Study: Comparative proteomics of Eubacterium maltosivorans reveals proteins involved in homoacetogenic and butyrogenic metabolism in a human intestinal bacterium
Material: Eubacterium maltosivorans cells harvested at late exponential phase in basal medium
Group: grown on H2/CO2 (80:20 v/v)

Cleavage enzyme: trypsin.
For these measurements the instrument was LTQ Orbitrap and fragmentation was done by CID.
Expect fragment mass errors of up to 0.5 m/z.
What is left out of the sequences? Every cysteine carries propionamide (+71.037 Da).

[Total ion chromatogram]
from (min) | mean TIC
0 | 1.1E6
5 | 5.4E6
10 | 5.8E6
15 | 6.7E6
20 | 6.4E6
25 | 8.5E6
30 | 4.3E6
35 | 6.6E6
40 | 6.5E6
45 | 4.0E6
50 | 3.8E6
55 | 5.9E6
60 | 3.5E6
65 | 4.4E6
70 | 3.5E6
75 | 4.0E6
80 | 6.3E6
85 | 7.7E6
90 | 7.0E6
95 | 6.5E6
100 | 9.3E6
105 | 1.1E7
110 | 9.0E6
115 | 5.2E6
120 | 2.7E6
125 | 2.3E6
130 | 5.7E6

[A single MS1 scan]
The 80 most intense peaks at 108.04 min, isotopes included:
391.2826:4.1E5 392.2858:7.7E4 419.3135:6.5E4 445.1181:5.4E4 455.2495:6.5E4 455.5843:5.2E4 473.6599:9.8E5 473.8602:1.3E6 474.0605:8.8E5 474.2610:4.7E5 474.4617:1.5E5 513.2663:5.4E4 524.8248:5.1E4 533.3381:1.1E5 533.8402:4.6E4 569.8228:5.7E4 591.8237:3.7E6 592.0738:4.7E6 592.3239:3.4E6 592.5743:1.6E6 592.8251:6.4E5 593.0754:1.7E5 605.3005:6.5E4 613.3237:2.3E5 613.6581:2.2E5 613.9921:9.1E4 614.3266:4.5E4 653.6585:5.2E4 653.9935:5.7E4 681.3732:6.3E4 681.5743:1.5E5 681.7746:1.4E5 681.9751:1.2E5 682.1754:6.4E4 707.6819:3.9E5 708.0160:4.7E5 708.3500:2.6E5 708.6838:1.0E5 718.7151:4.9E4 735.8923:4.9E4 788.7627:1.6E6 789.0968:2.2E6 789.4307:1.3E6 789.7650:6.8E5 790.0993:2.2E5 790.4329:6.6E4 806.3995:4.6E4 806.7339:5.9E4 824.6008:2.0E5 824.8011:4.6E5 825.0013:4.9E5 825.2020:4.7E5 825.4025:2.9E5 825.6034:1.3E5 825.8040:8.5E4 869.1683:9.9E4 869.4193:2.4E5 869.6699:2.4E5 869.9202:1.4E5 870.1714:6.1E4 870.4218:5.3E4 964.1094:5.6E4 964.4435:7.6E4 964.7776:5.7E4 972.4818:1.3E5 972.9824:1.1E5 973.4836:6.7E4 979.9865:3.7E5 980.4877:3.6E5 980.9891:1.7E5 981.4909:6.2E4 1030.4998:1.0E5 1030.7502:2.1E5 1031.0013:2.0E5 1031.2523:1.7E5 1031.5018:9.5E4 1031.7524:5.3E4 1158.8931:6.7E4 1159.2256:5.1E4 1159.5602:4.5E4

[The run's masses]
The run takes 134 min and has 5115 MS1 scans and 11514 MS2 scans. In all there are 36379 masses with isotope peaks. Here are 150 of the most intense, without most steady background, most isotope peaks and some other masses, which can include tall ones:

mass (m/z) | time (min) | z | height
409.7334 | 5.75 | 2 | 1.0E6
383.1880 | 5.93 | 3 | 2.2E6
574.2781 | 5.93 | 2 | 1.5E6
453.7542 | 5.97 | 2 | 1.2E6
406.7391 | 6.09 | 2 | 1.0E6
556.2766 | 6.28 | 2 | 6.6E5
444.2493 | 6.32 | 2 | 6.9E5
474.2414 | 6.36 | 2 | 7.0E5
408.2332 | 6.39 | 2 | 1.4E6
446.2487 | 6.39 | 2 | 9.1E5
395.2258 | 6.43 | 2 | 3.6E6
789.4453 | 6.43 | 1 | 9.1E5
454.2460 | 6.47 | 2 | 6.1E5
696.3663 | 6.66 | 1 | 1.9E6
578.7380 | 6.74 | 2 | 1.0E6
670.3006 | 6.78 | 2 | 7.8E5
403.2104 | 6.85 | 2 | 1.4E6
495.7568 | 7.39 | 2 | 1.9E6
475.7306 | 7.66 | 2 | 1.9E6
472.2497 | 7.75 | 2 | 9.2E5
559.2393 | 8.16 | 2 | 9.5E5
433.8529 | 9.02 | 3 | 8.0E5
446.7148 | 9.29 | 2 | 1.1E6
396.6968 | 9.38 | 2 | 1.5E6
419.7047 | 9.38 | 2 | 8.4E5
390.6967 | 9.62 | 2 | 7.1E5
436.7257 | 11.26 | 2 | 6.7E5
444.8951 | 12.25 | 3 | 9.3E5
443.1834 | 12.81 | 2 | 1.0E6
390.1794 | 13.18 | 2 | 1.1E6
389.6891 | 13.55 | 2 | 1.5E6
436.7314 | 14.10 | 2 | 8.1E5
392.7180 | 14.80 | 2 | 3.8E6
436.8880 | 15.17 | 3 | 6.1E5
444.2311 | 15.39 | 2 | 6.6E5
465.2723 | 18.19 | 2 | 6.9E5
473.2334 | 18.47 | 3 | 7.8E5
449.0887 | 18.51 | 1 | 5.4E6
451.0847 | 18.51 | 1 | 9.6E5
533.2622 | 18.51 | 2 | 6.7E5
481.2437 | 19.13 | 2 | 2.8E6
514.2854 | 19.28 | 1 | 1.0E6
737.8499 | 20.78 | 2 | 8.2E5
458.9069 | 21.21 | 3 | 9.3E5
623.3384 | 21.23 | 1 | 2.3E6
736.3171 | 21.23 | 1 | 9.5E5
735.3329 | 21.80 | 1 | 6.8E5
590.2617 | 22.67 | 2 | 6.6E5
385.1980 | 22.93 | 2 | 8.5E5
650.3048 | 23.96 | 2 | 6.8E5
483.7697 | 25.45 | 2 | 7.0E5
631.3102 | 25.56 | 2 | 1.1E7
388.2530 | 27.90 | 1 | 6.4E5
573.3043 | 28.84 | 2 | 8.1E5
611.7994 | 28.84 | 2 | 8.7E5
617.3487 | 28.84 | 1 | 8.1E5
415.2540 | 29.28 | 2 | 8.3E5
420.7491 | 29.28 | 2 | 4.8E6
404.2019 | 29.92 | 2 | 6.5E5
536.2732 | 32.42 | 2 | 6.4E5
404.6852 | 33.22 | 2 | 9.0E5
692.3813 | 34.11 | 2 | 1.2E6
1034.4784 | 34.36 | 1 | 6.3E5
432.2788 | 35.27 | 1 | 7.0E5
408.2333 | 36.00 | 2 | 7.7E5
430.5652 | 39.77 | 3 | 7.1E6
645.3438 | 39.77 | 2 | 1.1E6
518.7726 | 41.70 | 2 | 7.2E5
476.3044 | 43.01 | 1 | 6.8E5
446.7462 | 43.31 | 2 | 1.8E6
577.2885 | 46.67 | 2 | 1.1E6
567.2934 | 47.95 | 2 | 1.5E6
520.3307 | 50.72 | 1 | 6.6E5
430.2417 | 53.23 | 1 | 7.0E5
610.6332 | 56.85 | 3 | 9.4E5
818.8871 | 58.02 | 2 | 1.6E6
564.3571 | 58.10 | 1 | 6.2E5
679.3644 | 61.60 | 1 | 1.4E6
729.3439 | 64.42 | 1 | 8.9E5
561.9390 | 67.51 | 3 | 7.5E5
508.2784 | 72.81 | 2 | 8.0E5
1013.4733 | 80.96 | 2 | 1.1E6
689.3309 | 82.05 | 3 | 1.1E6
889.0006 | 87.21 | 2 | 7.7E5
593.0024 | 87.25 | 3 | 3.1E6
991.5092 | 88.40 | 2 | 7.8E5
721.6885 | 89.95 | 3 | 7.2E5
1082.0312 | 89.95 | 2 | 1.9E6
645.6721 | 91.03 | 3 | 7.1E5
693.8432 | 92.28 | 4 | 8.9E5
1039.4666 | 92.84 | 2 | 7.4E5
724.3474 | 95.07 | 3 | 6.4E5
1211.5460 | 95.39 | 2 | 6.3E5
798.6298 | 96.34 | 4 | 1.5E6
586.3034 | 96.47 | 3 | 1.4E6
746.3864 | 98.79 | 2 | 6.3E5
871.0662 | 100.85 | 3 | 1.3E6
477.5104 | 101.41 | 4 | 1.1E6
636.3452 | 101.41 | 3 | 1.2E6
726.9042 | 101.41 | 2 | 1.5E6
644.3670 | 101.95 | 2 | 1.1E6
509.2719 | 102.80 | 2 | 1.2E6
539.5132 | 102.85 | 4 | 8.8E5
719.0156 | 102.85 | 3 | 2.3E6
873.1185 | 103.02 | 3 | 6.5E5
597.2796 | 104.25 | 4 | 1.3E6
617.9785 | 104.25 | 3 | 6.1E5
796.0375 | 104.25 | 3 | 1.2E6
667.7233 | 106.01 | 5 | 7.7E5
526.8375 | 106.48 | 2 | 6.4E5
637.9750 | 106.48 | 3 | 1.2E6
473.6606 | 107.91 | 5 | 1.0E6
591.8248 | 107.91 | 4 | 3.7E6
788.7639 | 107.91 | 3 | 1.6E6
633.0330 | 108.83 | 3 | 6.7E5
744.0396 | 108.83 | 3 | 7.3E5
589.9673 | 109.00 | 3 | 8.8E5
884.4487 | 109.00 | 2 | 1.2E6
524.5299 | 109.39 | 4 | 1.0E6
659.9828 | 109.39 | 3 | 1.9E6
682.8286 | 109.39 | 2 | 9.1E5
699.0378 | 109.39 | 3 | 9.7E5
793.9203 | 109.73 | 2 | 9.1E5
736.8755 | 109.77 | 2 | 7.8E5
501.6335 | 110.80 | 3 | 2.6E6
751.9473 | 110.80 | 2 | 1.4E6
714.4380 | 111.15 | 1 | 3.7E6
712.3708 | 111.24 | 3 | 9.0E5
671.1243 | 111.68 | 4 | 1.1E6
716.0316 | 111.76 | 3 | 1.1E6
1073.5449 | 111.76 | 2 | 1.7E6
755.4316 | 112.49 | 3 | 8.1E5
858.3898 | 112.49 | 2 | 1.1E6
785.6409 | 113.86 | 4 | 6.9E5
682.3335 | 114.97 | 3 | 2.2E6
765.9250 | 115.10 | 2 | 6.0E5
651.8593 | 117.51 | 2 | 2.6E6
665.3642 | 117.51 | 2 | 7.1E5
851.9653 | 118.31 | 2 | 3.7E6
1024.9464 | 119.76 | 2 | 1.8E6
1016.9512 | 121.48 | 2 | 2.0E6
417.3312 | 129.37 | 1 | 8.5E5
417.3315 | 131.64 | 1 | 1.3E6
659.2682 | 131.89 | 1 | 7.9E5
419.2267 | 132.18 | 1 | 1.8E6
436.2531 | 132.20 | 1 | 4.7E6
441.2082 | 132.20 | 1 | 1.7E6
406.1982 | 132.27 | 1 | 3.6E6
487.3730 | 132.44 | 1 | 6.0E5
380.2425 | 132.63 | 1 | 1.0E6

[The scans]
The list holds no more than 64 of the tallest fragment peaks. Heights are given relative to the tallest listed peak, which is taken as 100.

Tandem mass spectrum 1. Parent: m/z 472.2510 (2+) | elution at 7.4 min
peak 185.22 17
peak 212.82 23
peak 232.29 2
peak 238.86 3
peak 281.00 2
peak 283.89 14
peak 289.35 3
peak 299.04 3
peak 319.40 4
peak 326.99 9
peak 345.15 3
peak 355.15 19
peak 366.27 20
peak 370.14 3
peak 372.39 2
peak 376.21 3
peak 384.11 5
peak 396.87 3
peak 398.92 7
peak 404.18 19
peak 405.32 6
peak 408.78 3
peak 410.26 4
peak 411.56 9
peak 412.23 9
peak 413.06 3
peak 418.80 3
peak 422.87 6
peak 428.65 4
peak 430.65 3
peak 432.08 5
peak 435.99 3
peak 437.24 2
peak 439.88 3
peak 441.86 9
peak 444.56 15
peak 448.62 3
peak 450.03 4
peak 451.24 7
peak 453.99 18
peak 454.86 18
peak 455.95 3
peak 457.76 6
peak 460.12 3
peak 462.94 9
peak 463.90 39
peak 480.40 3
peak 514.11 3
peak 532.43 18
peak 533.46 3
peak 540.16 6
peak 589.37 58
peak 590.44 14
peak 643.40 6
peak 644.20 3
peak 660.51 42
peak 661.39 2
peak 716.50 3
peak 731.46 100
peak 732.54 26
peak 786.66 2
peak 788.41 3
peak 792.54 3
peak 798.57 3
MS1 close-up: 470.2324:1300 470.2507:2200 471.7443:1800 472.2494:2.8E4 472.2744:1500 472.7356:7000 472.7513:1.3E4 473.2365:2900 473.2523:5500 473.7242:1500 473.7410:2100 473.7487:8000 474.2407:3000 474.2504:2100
Peak assignments: {"y2": 232.29, "y3": 289.35, "y4": 404.18, "y6": 532.43, "y7": 589.37, "y8": 660.51, "y9": 731.46, "y9++": 366.27, "b4": 355.15, "b5": 412.23, "b7": 540.16, "b6-H2O": 451.24, "a2": 185.22, "y4 isotope": 405.32, "b5 isotope": 413.06, "y6 isotope": 533.46, "y7 isotope": 590.44, "y8 isotope": 661.39, "y9 isotope": 732.54}
Potential peptides:
  VIAAGGADGGR (confident, 99%)

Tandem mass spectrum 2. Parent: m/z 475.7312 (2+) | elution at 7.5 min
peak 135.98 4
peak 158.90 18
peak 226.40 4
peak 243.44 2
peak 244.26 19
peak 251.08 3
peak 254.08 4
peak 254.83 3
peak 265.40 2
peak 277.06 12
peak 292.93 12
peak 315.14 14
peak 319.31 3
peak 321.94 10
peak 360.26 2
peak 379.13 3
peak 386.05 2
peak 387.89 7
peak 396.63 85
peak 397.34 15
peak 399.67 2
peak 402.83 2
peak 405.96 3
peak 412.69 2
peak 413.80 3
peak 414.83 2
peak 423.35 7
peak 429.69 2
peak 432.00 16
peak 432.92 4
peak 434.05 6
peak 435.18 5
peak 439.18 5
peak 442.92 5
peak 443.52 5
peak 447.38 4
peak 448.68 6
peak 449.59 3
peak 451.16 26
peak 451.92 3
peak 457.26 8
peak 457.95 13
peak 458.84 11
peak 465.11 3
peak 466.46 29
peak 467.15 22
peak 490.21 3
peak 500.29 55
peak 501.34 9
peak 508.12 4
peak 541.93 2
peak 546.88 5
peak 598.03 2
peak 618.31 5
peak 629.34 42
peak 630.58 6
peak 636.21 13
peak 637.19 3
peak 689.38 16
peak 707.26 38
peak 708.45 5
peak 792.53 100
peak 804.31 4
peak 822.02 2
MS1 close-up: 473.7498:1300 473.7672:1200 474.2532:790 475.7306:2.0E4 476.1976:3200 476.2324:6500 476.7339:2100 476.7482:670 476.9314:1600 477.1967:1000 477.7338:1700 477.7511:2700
Peak assignments: {"y2": 244.26, "y3": 315.14, "y6": 500.29, "y7": 629.34, "y8": 792.53, "y8++": 396.63, "b2": 158.90, "b4": 451.16, "b5": 508.12, "b7": 636.21, "b8": 707.26, "b9": 804.31, "b5-H2O": 490.21, "b7-H2O": 618.31, "immonium Y": 135.98, "y6 isotope": 501.34, "b7 isotope": 637.19, "b8 isotope": 708.45}
Potential peptides:
  SAYEGGAAPK (confident, 99%)

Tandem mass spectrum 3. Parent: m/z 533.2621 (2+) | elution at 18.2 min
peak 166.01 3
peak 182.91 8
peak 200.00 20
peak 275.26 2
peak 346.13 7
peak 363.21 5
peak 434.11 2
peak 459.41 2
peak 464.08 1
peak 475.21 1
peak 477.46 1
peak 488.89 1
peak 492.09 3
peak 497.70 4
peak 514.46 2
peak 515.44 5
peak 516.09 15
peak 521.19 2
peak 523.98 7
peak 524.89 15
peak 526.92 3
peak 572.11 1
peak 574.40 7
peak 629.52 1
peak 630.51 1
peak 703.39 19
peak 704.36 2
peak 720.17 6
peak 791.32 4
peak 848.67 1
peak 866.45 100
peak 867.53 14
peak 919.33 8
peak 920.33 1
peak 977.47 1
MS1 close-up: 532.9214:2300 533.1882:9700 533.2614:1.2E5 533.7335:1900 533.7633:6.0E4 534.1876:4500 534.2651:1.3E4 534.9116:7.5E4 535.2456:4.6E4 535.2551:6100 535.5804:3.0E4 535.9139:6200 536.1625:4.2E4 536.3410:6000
Peak assignments: {"y5": 574.40, "y6": 703.39, "y7": 866.45, "y8++": 497.70, "b2": 200.00, "b3": 363.21, "b4": 492.09, "b6": 720.17, "b7": 791.32, "b8": 919.33, "b2-NH3": 182.91, "y6 isotope": 704.36, "y7 isotope": 867.53, "b8 isotope": 920.33}
Potential peptides:
  AQYEDIAQK (confident, 99%)

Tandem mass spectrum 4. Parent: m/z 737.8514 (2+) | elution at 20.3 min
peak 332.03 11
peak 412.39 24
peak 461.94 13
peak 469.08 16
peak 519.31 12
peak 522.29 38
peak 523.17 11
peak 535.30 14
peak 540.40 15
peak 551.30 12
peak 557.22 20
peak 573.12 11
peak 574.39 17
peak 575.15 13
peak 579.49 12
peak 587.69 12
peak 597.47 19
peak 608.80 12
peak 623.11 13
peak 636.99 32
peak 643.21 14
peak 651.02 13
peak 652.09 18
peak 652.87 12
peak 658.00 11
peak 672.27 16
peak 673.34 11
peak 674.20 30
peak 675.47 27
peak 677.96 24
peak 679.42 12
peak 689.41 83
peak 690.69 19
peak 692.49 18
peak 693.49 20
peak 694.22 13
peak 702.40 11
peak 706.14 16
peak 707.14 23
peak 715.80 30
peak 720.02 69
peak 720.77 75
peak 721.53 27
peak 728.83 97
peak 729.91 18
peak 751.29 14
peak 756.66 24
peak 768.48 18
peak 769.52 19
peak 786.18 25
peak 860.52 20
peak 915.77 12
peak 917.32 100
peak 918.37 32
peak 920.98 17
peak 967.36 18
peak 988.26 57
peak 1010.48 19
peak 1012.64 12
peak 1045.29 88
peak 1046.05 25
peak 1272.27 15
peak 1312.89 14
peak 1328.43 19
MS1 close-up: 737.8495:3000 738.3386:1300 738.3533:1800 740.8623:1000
Peak assignments: {"y3": 332.03, "y6": 689.41, "y9": 917.32, "y10": 988.26, "y11": 1045.29, "y14++": 636.99, "b9": 672.27, "b15": 1328.43, "b6-H2O": 469.08, "b10 or y7-NH3": 786.18, "prec-H2O++": 728.83, "y9 isotope": 918.37}
Potential peptides:
  TTGGLGAGGNPEMGQK (confident, 99%)

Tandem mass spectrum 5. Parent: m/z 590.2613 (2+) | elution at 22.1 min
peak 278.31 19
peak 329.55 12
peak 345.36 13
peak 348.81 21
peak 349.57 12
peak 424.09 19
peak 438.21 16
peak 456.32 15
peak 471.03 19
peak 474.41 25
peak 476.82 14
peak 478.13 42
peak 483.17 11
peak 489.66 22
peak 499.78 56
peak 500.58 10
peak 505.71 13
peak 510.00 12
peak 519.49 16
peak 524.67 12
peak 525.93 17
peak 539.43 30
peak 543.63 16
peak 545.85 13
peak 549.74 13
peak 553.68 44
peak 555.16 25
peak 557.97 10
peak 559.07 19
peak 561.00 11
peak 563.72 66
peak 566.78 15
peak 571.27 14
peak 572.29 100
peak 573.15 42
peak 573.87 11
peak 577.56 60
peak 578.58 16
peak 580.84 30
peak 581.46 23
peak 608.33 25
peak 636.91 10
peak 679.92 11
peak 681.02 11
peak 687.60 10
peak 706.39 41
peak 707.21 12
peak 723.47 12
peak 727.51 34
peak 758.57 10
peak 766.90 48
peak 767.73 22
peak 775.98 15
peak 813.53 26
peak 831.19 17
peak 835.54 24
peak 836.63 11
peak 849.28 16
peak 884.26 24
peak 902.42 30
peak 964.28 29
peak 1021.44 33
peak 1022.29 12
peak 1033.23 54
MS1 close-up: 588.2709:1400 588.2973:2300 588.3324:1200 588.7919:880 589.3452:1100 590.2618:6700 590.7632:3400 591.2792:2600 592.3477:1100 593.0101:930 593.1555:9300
Peak assignments: {"y2": 278.31, "y4": 478.13, "y5": 577.56, "y6": 706.39, "y7": 835.54, "y8": 964.28, "y9": 1021.44, "b8": 831.19, "b9": 902.42, "b10": 1033.23, "prec-H2O++": 581.46, "y5 isotope": 578.58, "y6 isotope": 707.21, "y7 isotope": 836.63, "y9 isotope": 1022.29}
Potential peptides:
  TGGEEEVEAMK (confident, 99%)

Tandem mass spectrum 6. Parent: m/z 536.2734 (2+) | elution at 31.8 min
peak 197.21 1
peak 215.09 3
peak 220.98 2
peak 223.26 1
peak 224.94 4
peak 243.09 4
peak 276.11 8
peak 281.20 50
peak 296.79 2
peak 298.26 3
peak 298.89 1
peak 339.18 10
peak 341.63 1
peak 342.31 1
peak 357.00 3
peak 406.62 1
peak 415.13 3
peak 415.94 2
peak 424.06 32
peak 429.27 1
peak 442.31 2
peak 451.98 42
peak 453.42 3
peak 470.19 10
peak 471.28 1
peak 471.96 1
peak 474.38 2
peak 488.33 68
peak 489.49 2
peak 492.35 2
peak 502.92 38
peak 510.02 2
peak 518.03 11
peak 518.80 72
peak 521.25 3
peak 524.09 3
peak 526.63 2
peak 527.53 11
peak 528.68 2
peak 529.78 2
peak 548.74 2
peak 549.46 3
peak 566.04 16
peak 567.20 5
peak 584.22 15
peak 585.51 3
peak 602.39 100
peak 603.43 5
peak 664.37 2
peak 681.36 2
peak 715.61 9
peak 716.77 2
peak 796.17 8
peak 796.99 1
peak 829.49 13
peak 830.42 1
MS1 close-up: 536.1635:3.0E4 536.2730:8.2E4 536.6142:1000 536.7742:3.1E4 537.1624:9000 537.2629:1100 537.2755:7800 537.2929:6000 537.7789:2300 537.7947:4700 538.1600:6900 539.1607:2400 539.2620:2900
Peak assignments: {"y2": 276.11, "y4": 488.33, "y5": 602.39, "y6": 715.61, "y7": 829.49, "y7++": 415.13, "b2": 243.09, "b3": 357.00, "b4": 470.19, "b5": 584.22, "b7": 796.17, "b2-H2O": 224.94, "b3-H2O": 339.18, "a2": 215.09, "a4": 442.31, "prec-H2O++": 527.53, "b4 isotope": 471.28, "y4 isotope": 489.49, "y5 isotope": 603.43, "y6 isotope": 716.77, "b7 isotope": 796.99, "y7 isotope": 830.42}
Potential peptides:
  ELNINPDTR (confident, 99%)

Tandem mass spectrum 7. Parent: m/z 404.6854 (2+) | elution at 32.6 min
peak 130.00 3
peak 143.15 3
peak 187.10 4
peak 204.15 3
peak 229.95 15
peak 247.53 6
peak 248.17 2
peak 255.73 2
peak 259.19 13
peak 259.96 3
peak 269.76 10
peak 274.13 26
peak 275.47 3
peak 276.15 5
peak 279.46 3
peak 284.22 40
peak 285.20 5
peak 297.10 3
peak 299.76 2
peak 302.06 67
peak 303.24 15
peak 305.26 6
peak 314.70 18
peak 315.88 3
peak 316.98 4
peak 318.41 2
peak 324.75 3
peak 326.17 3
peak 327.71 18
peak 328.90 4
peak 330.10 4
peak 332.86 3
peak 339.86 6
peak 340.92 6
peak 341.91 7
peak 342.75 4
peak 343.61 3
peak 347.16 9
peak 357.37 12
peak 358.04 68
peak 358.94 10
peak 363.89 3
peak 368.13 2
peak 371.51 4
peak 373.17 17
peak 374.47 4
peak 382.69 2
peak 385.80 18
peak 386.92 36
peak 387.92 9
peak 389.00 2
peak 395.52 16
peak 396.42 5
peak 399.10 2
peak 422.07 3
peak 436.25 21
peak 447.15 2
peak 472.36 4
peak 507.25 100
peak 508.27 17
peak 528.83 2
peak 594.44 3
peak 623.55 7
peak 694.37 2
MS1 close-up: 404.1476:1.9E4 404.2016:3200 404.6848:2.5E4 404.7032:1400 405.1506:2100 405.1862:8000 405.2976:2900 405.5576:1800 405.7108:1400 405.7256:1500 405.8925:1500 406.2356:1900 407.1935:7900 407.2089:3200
Peak assignments: {"y2": 204.15, "y3": 305.26, "y4": 436.25, "y5": 507.25, "y6++": 347.16, "b2": 302.06, "b3": 373.17, "y2-NH3": 187.10, "b2-H2O": 284.22, "a2": 274.13, "prec-H2O++": 395.52, "y5 isotope": 508.27}
Potential peptides:
  DWAMTGK (confident, 98%)

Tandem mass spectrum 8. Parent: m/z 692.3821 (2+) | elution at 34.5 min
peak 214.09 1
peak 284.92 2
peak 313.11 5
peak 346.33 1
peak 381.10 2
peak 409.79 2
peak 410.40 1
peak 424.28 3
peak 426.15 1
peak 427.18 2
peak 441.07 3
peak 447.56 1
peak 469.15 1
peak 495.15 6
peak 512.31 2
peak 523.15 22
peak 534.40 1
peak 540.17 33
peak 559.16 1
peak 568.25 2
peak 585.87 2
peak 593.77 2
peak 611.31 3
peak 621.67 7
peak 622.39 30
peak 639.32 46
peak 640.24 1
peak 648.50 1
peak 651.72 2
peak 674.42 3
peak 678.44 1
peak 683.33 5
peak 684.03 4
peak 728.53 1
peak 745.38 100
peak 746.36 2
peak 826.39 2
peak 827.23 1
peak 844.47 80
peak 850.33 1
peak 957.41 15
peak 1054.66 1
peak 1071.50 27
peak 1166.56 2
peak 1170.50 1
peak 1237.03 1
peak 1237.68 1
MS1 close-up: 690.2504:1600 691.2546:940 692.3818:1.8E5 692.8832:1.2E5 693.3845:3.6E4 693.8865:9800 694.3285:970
Peak assignments: {"y8": 745.38, "y9": 844.47, "y10": 957.41, "y11": 1071.50, "y12++": 585.87, "b4": 313.11, "b5": 427.18, "b6": 540.17, "b7": 639.32, "b13": 1166.56, "b6-NH3": 523.15, "b7-NH3": 622.39, "a6": 512.31, "a7": 611.31, "prec-H2O++": 683.33, "prec-NH3++": 684.03, "b7 isotope": 640.24, "y8 isotope": 746.36}
Potential peptides:
  AAAVNIVPNSTGAAK (confident, 99%)

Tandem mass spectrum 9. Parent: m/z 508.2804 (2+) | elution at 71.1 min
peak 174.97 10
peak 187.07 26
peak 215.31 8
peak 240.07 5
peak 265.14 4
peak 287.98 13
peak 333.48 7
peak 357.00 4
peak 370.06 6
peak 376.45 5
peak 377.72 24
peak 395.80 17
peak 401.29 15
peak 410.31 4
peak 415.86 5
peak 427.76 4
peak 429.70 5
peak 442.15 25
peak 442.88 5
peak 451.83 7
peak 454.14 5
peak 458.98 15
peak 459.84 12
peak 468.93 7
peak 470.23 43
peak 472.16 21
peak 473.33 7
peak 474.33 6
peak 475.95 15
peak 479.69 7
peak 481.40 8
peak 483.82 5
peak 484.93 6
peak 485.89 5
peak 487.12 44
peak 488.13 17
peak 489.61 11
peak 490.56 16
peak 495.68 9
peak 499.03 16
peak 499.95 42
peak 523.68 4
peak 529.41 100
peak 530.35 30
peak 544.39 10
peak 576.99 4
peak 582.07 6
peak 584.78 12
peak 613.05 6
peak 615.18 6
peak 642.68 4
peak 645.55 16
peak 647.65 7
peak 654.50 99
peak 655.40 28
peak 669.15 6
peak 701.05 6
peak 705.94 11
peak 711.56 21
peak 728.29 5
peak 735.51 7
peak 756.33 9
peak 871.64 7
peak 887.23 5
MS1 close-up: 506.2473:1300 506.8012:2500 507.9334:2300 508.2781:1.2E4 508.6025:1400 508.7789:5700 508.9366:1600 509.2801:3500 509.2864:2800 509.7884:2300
Peak assignments: {"y1": 174.97, "y2": 287.98, "y3": 401.29, "y4": 472.16, "y5": 529.41, "y5++": 265.14, "y7": 756.33, "b5": 487.12, "b6": 544.39, "b7": 615.18, "b8": 728.29, "y4-H2O": 454.14, "b4-NH3": 357.00, "prec-H2O++": 499.03, "y4 isotope": 473.33, "b5 isotope": 488.13, "y5 isotope": 530.35}
Potential peptides:
  SGDNIGALLR (confident, 99%)

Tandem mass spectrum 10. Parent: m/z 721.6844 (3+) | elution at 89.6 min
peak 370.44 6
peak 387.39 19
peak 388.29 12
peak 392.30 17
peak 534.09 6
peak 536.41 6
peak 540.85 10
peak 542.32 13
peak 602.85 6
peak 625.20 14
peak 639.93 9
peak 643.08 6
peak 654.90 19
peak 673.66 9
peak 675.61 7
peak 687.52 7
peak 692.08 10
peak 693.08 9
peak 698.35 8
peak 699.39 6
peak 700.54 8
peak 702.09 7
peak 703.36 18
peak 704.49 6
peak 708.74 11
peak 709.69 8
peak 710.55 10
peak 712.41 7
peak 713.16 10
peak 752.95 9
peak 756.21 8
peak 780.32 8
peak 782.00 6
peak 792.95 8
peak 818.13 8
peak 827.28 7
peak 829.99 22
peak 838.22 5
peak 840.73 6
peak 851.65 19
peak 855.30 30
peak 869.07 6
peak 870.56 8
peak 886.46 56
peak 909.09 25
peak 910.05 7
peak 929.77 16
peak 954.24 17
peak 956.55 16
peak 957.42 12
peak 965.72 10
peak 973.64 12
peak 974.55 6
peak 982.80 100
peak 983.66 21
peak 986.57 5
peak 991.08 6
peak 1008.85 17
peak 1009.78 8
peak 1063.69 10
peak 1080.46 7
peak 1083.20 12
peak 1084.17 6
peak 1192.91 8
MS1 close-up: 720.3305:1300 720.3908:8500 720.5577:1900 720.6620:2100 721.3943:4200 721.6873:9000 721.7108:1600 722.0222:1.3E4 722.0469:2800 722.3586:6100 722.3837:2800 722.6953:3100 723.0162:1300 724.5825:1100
Peak assignments: {"y7": 780.32, "y8": 909.09, "y10": 1080.46, "y10++": 540.85, "y12++": 654.90, "b8": 855.30, "b9": 954.24, "b10": 1083.20, "b10++": 542.32, "b13++": 692.08, "b15++": 829.99, "b16++": 886.46, "b17++": 929.77, "b18++": 965.72, "b19++": 1008.85, "b8-NH3": 838.22, "y8 isotope": 910.05, "b10 isotope": 1084.17}
Potential peptides:
  LGEDNINVVEGNEQFISASK (fairly confident, 90%)

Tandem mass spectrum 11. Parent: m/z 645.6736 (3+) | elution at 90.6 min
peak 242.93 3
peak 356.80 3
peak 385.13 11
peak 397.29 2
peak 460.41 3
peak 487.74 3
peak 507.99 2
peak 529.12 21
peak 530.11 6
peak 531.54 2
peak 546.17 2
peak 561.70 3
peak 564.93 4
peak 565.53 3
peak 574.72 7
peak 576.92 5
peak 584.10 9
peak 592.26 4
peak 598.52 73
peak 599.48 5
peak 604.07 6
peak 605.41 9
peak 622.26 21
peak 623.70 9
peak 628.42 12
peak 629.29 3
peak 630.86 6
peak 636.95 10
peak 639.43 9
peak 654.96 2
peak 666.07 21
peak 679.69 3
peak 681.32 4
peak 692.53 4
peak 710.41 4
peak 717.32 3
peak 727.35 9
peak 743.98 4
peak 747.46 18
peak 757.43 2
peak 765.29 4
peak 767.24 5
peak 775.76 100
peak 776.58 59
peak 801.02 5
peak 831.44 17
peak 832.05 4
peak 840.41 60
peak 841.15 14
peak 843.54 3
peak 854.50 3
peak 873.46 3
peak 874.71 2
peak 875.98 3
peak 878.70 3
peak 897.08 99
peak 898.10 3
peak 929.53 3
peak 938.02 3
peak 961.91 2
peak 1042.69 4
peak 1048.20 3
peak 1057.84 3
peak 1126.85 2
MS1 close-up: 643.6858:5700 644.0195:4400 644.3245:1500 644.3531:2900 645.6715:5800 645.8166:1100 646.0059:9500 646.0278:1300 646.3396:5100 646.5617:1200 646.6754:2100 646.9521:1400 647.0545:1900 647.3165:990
Peak assignments: {"y12++": 666.07, "y13++": 747.46, "y14++": 775.76, "y15++": 840.41, "y16++": 897.08, "y16+++": 598.52, "b4": 385.13, "b6": 605.41, "b7": 692.53, "y15-H2O++": 831.44, "y17+++ or y11++": 622.26}
Potential peptides:
  AALEGYSVDDQVLADKLK (fairly confident, 90%)

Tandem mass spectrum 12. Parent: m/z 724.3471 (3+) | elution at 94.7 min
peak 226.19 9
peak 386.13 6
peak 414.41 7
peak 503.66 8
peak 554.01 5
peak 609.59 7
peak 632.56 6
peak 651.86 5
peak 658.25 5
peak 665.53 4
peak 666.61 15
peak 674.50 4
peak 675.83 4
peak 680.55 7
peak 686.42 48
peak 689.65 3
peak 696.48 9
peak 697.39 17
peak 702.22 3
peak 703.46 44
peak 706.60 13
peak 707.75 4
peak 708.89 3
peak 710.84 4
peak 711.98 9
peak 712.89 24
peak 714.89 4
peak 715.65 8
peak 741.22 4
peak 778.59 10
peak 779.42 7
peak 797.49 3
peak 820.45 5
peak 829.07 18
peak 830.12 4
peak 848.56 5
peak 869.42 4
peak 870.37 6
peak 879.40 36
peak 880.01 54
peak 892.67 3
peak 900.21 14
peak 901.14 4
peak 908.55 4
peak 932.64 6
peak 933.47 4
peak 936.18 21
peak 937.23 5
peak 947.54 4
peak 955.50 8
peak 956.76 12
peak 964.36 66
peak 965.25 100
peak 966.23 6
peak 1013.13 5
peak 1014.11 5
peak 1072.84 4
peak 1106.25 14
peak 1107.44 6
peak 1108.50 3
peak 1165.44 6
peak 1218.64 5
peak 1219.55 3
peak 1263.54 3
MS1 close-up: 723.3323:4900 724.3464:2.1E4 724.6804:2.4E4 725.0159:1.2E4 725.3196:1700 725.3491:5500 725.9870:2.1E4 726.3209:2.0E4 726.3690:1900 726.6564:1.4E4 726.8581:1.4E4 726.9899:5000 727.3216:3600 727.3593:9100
Peak assignments: {"y6": 706.60, "y13++": 778.59, "y14++": 829.07, "y15++": 879.40, "y16++": 936.18, "y17++": 964.36, "y18+++": 686.42, "b4": 414.41, "b8": 908.55, "b12++": 651.86, "b16++": 900.21, "b17++": 956.76, "b18++": 1013.13, "b2-H2O": 226.19, "y6 isotope": 707.75}
Potential peptides:
  DKGITTYEAADHYAM(ox)DIIK (confident, 99%)

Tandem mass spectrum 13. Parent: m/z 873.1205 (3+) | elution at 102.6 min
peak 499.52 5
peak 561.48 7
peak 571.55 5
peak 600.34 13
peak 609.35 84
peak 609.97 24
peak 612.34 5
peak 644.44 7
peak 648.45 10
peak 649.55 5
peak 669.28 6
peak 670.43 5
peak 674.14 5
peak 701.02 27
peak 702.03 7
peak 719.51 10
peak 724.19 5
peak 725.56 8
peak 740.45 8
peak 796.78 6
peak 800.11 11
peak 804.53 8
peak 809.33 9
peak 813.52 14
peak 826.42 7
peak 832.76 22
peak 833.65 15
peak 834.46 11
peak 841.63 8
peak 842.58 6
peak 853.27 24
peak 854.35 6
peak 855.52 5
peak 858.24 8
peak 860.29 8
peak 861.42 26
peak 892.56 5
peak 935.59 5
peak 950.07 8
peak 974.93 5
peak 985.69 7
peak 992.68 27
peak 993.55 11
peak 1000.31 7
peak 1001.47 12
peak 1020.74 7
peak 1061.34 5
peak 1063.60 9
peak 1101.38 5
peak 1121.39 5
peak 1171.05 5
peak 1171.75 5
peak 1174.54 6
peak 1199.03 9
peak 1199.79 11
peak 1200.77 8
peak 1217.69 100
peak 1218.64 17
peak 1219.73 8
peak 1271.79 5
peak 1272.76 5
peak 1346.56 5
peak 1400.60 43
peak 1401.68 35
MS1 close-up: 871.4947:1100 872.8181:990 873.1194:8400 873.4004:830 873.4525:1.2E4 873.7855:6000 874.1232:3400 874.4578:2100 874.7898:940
Peak assignments: {"y5": 561.48, "y6": 648.45, "y7": 719.51, "y8": 834.46, "y9": 935.59, "y10": 992.68, "y11": 1063.60, "y13": 1217.69, "y13++": 609.35, "y14++": 674.14, "y17++": 809.33, "b5": 499.52, "b6": 612.34, "b7": 725.56, "b13": 1271.79, "b14++": 701.02, "b17++": 813.52, "b19++": 892.56, "b20++": 950.07, "b21++": 985.69, "y13-H2O++": 600.34, "b15-H2O++": 740.45, "b17-H2O++": 804.53, "y6 isotope": 649.55, "y10 isotope": 993.55, "y13 isotope": 1218.64}
Potential peptides:
  LAKGELLGAFGLTEPGAGTDASGQQTK (confident, 99%)

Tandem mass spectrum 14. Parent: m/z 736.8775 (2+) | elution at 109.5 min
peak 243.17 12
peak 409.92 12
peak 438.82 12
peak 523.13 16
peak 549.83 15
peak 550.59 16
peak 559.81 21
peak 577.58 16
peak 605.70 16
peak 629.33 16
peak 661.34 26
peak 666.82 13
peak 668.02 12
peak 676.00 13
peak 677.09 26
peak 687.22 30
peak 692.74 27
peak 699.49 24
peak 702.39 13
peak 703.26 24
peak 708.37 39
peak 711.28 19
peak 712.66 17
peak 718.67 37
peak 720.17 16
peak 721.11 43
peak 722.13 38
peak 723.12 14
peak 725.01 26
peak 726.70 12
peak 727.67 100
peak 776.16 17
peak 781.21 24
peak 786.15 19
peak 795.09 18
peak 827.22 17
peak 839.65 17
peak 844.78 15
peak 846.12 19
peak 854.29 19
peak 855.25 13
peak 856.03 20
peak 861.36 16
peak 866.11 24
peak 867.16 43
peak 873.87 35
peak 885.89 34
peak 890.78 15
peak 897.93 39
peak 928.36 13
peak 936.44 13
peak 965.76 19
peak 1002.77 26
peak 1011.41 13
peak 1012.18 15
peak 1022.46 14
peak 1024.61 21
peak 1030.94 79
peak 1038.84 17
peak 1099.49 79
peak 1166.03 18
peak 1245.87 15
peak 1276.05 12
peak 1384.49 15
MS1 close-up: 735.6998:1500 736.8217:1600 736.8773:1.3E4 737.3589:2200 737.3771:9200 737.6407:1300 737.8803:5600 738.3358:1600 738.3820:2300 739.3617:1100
Peak assignments: {"y7": 839.65, "y8": 1002.77, "y9": 1099.49, "y9++": 550.59, "b2-H2O": 243.17, "prec-H2O++": 727.67}
Potential peptides:
  EMIPYYPLGVYK (fairly confident, 90%)

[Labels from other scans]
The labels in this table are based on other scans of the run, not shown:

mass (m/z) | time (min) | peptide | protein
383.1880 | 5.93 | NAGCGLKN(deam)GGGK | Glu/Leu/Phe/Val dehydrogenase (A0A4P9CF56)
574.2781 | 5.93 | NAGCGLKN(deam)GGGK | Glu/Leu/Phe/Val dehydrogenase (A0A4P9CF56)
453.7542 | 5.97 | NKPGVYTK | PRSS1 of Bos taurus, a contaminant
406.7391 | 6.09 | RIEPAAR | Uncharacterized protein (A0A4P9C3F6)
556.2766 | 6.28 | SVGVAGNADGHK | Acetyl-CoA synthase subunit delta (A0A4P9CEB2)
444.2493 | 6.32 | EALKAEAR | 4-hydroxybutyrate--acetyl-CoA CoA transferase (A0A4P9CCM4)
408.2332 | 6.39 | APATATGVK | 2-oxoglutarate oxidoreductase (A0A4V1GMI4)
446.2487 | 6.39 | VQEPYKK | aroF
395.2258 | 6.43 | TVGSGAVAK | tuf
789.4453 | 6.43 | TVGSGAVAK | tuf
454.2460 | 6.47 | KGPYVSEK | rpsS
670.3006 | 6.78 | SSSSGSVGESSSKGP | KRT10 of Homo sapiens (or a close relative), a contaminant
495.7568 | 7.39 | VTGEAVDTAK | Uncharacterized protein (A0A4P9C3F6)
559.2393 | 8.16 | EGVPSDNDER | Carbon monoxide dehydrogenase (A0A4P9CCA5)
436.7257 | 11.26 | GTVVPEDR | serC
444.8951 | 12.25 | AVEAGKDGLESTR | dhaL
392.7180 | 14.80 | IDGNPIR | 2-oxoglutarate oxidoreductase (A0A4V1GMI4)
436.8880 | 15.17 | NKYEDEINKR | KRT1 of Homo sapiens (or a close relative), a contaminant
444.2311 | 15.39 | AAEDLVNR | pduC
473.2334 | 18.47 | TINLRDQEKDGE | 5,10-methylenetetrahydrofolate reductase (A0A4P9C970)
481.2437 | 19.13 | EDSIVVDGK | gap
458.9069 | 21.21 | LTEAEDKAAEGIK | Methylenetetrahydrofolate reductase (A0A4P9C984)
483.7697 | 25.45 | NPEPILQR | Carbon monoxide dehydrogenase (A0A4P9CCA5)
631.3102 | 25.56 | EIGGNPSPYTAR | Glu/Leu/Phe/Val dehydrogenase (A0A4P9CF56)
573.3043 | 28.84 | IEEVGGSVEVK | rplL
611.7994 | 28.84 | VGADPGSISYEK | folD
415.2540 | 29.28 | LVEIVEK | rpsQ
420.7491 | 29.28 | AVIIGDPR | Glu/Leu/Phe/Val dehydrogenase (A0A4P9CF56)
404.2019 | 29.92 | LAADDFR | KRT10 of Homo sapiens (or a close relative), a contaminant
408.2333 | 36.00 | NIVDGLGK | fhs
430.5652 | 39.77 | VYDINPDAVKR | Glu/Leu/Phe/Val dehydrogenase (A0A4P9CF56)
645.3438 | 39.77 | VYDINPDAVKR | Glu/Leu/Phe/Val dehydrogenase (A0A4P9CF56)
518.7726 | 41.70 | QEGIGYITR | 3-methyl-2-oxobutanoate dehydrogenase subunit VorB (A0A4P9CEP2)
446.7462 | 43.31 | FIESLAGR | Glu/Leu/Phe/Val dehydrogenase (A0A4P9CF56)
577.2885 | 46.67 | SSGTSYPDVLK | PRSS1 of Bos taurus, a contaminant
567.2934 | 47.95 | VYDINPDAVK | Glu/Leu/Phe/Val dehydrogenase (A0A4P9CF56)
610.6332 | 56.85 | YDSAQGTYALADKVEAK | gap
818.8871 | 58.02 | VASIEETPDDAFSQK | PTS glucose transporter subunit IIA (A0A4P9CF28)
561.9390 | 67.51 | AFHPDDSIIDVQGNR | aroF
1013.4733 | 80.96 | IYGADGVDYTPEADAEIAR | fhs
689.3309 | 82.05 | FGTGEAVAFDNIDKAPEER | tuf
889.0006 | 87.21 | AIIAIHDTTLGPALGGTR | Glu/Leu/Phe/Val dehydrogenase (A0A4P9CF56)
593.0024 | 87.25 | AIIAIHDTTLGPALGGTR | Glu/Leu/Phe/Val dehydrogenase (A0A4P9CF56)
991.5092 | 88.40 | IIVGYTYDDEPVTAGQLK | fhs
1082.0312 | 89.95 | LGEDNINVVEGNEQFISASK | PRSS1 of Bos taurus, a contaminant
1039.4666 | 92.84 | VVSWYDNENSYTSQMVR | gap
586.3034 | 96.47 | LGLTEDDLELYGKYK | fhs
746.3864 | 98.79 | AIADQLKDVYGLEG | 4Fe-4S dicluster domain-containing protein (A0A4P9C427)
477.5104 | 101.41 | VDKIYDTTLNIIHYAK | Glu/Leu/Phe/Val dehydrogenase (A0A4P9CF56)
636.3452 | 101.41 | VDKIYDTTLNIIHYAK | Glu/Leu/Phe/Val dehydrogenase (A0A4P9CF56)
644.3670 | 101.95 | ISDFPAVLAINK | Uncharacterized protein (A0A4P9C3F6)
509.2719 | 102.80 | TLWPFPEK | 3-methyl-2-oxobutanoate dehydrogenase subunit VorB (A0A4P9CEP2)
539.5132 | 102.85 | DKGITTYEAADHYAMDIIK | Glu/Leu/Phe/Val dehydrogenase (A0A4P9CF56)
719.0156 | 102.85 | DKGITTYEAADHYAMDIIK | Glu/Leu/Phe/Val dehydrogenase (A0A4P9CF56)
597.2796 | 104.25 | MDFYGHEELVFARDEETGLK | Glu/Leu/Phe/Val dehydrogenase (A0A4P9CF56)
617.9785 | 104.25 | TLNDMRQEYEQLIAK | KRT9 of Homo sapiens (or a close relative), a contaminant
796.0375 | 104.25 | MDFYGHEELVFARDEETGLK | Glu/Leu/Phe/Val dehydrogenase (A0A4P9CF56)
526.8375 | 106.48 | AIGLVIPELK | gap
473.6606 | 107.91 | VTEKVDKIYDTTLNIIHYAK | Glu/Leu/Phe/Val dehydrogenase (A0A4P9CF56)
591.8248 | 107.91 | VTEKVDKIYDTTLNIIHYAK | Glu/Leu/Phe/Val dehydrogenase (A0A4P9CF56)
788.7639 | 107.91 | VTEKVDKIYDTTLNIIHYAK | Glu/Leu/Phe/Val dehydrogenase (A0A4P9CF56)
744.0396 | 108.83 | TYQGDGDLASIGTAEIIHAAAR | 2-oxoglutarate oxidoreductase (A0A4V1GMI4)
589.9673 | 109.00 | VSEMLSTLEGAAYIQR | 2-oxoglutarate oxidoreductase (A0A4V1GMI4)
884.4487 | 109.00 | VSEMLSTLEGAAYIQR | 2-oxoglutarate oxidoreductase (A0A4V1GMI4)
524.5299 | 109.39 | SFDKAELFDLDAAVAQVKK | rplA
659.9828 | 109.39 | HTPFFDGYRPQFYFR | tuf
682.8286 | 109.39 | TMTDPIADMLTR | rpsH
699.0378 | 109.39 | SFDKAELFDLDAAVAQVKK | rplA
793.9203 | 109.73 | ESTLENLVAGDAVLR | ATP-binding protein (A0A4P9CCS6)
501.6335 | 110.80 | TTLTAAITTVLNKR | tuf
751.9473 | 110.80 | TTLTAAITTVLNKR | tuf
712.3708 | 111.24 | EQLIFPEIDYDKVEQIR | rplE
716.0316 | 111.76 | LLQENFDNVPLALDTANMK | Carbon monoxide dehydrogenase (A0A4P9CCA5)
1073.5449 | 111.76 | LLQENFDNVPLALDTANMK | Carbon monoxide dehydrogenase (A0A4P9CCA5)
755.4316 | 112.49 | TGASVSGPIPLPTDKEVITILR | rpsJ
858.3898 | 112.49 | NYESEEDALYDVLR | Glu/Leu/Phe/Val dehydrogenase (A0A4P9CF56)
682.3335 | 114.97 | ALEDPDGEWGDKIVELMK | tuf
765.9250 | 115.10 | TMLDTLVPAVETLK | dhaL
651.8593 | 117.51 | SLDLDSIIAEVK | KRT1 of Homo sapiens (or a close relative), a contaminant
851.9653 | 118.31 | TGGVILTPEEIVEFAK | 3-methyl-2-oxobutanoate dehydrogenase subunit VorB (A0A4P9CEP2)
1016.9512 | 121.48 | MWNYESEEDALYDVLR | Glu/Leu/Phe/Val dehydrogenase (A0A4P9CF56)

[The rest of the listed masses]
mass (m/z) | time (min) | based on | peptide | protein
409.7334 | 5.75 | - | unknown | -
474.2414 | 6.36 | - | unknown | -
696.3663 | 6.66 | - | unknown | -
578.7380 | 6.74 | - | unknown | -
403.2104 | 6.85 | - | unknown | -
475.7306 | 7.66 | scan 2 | SAYEGGAAPK | dhaL
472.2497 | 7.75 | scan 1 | VIAAGGADGGR | phosphoenolpyruvate--glycerone phosphotransferase (A0A4P9CCB3)
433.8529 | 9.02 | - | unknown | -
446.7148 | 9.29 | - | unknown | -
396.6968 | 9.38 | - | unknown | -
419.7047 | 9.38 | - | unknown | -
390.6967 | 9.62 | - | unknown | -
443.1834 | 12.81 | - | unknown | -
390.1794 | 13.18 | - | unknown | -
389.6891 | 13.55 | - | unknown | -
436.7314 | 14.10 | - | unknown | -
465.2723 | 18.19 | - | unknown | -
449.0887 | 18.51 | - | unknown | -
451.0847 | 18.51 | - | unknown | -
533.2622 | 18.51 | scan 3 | AQYEDIAQK | KRT1 of Homo sapiens (or a close relative), a contaminant
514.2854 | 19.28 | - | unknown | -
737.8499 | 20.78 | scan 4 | TTGGLGAGGNPEMGQK | ftsZ
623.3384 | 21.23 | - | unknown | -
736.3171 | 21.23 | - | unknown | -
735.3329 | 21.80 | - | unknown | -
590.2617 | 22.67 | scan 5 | TGGEEEVEAMK | 5,10-methylenetetrahydrofolate reductase (A0A4P9C970)
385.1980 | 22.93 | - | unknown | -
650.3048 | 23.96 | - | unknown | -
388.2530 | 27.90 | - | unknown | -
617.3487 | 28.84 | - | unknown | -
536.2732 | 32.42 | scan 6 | ELNINPDTR | rpsM
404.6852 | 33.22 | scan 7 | DWAMTGK | 3-methyl-2-oxobutanoate dehydrogenase subunit VorB (A0A4P9CEP2)
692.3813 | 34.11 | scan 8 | AAAVNIVPNSTGAAK | gap
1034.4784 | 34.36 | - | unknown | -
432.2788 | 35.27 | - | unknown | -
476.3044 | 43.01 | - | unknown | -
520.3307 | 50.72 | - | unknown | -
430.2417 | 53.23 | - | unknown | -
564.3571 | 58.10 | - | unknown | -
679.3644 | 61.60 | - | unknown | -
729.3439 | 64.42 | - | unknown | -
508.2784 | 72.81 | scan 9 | SGDNIGALLR | tuf
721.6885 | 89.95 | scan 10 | LGEDNINVVEGNEQFISASK | PRSS1 of Bos taurus, a contaminant
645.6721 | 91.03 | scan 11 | AALEGYSVDDQVLADKLK | nifJ
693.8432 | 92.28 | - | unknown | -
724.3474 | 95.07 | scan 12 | DKGITTYEAADHYAM(ox)DIIK | Glu/Leu/Phe/Val dehydrogenase (A0A4P9CF56)
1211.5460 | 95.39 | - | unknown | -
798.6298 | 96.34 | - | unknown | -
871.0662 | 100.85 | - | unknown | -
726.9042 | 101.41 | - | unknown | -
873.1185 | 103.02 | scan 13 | LAKGELLGAFGLTEPGAGTDASGQQTK | Acyl-CoA dehydrogenase (A0A4P9CAK9)
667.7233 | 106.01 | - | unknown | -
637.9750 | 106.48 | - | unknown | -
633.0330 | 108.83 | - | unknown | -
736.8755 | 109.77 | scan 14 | EMIPYYPLGVYK | 2-oxoglutarate oxidoreductase (A0A4V1GMI4)
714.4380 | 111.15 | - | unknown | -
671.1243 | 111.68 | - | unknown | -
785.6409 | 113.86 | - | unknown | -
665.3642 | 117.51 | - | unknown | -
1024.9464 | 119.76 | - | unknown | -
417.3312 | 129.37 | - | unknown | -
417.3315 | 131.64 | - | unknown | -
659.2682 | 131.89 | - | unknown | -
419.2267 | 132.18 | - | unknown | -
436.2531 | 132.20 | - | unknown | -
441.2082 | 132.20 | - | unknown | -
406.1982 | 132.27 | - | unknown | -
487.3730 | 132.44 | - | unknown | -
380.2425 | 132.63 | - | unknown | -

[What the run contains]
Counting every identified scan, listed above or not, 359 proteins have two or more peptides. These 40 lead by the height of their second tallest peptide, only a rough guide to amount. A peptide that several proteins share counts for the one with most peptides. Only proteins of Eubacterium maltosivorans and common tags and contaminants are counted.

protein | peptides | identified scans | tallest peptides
Glu/Leu/Phe/Val dehydrogenase (CPZ25_019405, A0A4P9CF56) | 50 | 116 | 1.1E7 7.1E6 4.8E6
Elongation factor Tu (tuf, A0A2A5TGZ6) | 32 | 57 | 3.6E6 2.6E6 2.2E6
Keratin, type II cytoskeletal 1 (KRT1, P04264, Homo sapiens), a common contaminant | 40 | 68 | 2.6E6 1.5E6 9.4E5
Serine protease 1 (PRSS1, P00760, Bos taurus), a common contaminant | 4 | 13 | 1.9E6 1.5E6 1.2E6
2-oxoglutarate oxidoreductase (CPZ25_019425, A0A4V1GMI4) | 21 | 31 | 3.8E6 1.4E6 1.2E6
Glyceraldehyde-3-phosphate dehydrogenase (gap, A0A4P9CD46) | 34 | 67 | 2.8E6 1.2E6 9.4E5
3-methyl-2-oxobutanoate dehydrogenase subunit VorB (CPZ25_019420, A0A4P9CEP2) | 23 | 46 | 3.7E6 1.2E6 9.0E5
Formate--tetrahydrofolate ligase (fhs, A0A4P9C900) | 29 | 46 | 1.4E6 1.1E6 7.8E5
Uncharacterized protein (CPZ25_000625, A0A4P9C3F6) | 24 | 33 | 1.9E6 1.1E6 1.0E6
Carbon monoxide dehydrogenase (CPZ25_018700, A0A4P9CCA5) | 13 | 30 | 1.7E6 9.5E5 7.0E5
phosphoenolpyruvate--glycerone phosphotransferase (dhaL, A0A4V1GM94) | 12 | 20 | 1.9E6 9.3E5 6.0E5
3-deoxy-7-phosphoheptulonate synthase (aroF, A0A4P9C9W5) | 13 | 23 | 9.1E5 7.5E5 4.2E5
5,10-methylenetetrahydrofolate reductase (CPZ25_011930, A0A4P9C970) | 19 | 39 | 7.8E5 6.6E5 5.6E5
Acyl-CoA dehydrogenase (CPZ25_015210, A0A4P9CAK9) | 25 | 40 | 9.7E5 6.5E5 5.1E5
Keratin, type I cytoskeletal 10 (KRT10, P13645, Homo sapiens), a common contaminant | 24 | 33 | 7.8E5 6.5E5 5.6E5
Keratin, type I cytoskeletal 9 (KRT9, P35527, Homo sapiens), a common contaminant | 25 | 45 | 1.0E6 6.1E5 5.1E5
2-oxoacid:ferredoxin oxidoreductase subunit gamma (CPZ25_019430, A0A4P9CCN2) | 11 | 17 | 5.6E5 5.6E5 1.7E5
PTS glucose transporter subunit IIA (CPZ25_020425, A0A4P9CF28) | 17 | 32 | 1.6E6 4.7E5 3.4E5
Bifunctional protein FolD (folD, A0A4P9CB19) | 13 | 21 | 8.7E5 4.7E5 1.6E5
Large ribosomal subunit protein uL1 (rplA, A0A4P9CC81) | 11 | 18 | 9.7E5 4.5E5 1.3E5
Electron transfer flavoprotein subunit alpha/FixB family protein (CPZ25_015220, A0A4P9CCM2) | 11 | 19 | 4.2E5 3.9E5 3.7E5
Cell division protein FtsZ (ftsZ, A0A2A5T9U2) | 13 | 31 | 8.2E5 3.8E5 1.4E5
Small ribosomal subunit protein uS19 (rpsS, A0A4P9CAB9) | 5 | 6 | 6.1E5 3.8E5 2.6E5
Aldehyde ferredoxin oxidoreductase (CPZ25_002030, A0A4P9C438) | 21 | 32 | 5.3E5 3.7E5 3.4E5
Dihydroxyacetone kinase subunit DhaK (CPZ25_014550, A0A4P9CD33) | 15 | 25 | 4.7E5 3.7E5 1.8E5
Acetyl-CoA synthase subunit delta (CPZ25_018690, A0A4P9CEB2) | 12 | 17 | 6.6E5 3.4E5 1.9E5
Acetyl-CoA acetyltransferase (CPZ25_015195, A0A4V1GMA6) | 21 | 30 | 5.3E5 3.3E5 2.3E5
Large ribosomal subunit protein uL18 (rplR, A0A4P9C8C1) | 11 | 16 | 3.5E5 3.0E5 2.6E5
Large ribosomal subunit protein uL5 (rplE, A0A4P9C8B4) | 8 | 12 | 9.0E5 3.0E5 8.9E4
Trigger factor (tig, A0A4P9CCH0) | 7 | 7 | 5.3E5 2.9E5 3.1E4
Large ribosomal subunit protein uL23 (rplW, A0A4P9C8C2) | 11 | 17 | 4.0E5 2.8E5 1.6E5
Propanediol dehydratase large subunit PduC (pduC, A0A4P9C890) | 13 | 17 | 6.6E5 2.7E5 8.2E4
Butyryl-CoA:acetate CoA-transferase (CPZ25_020360, A0A4P9CD14) | 12 | 13 | 4.0E5 2.7E5 6.7E4
Small ribosomal subunit protein uS10 (rpsJ, A0A4P9C8C3) | 6 | 9 | 8.1E5 2.7E5 7.7E4
Electron transfer flavoprotein small subunit (CPZ25_015215, A0A4P9CAI9) | 16 | 26 | 4.2E5 2.5E5 2.4E5
CO-methylating acetyl-CoA synthase (cdhC, A0A4P9CC37) | 19 | 25 | 4.4E5 2.5E5 2.2E5
Propanediol utilization microcompartment protein PduB (CPZ25_010725, A0A4P9C8C6) | 9 | 14 | 4.1E5 2.5E5 5.9E4
Phosphoserine aminotransferase (serC, A0A4P9CB50) | 10 | 13 | 6.7E5 2.5E5 2.2E5
Chaperonin GroEL (groL, A0A4P9CBZ7) | 21 | 26 | 3.8E5 2.4E5 1.6E5
Ferredoxin (CPZ25_017175, A0A4V1GME3) | 13 | 20 | 2.6E5 2.3E5 1.2E5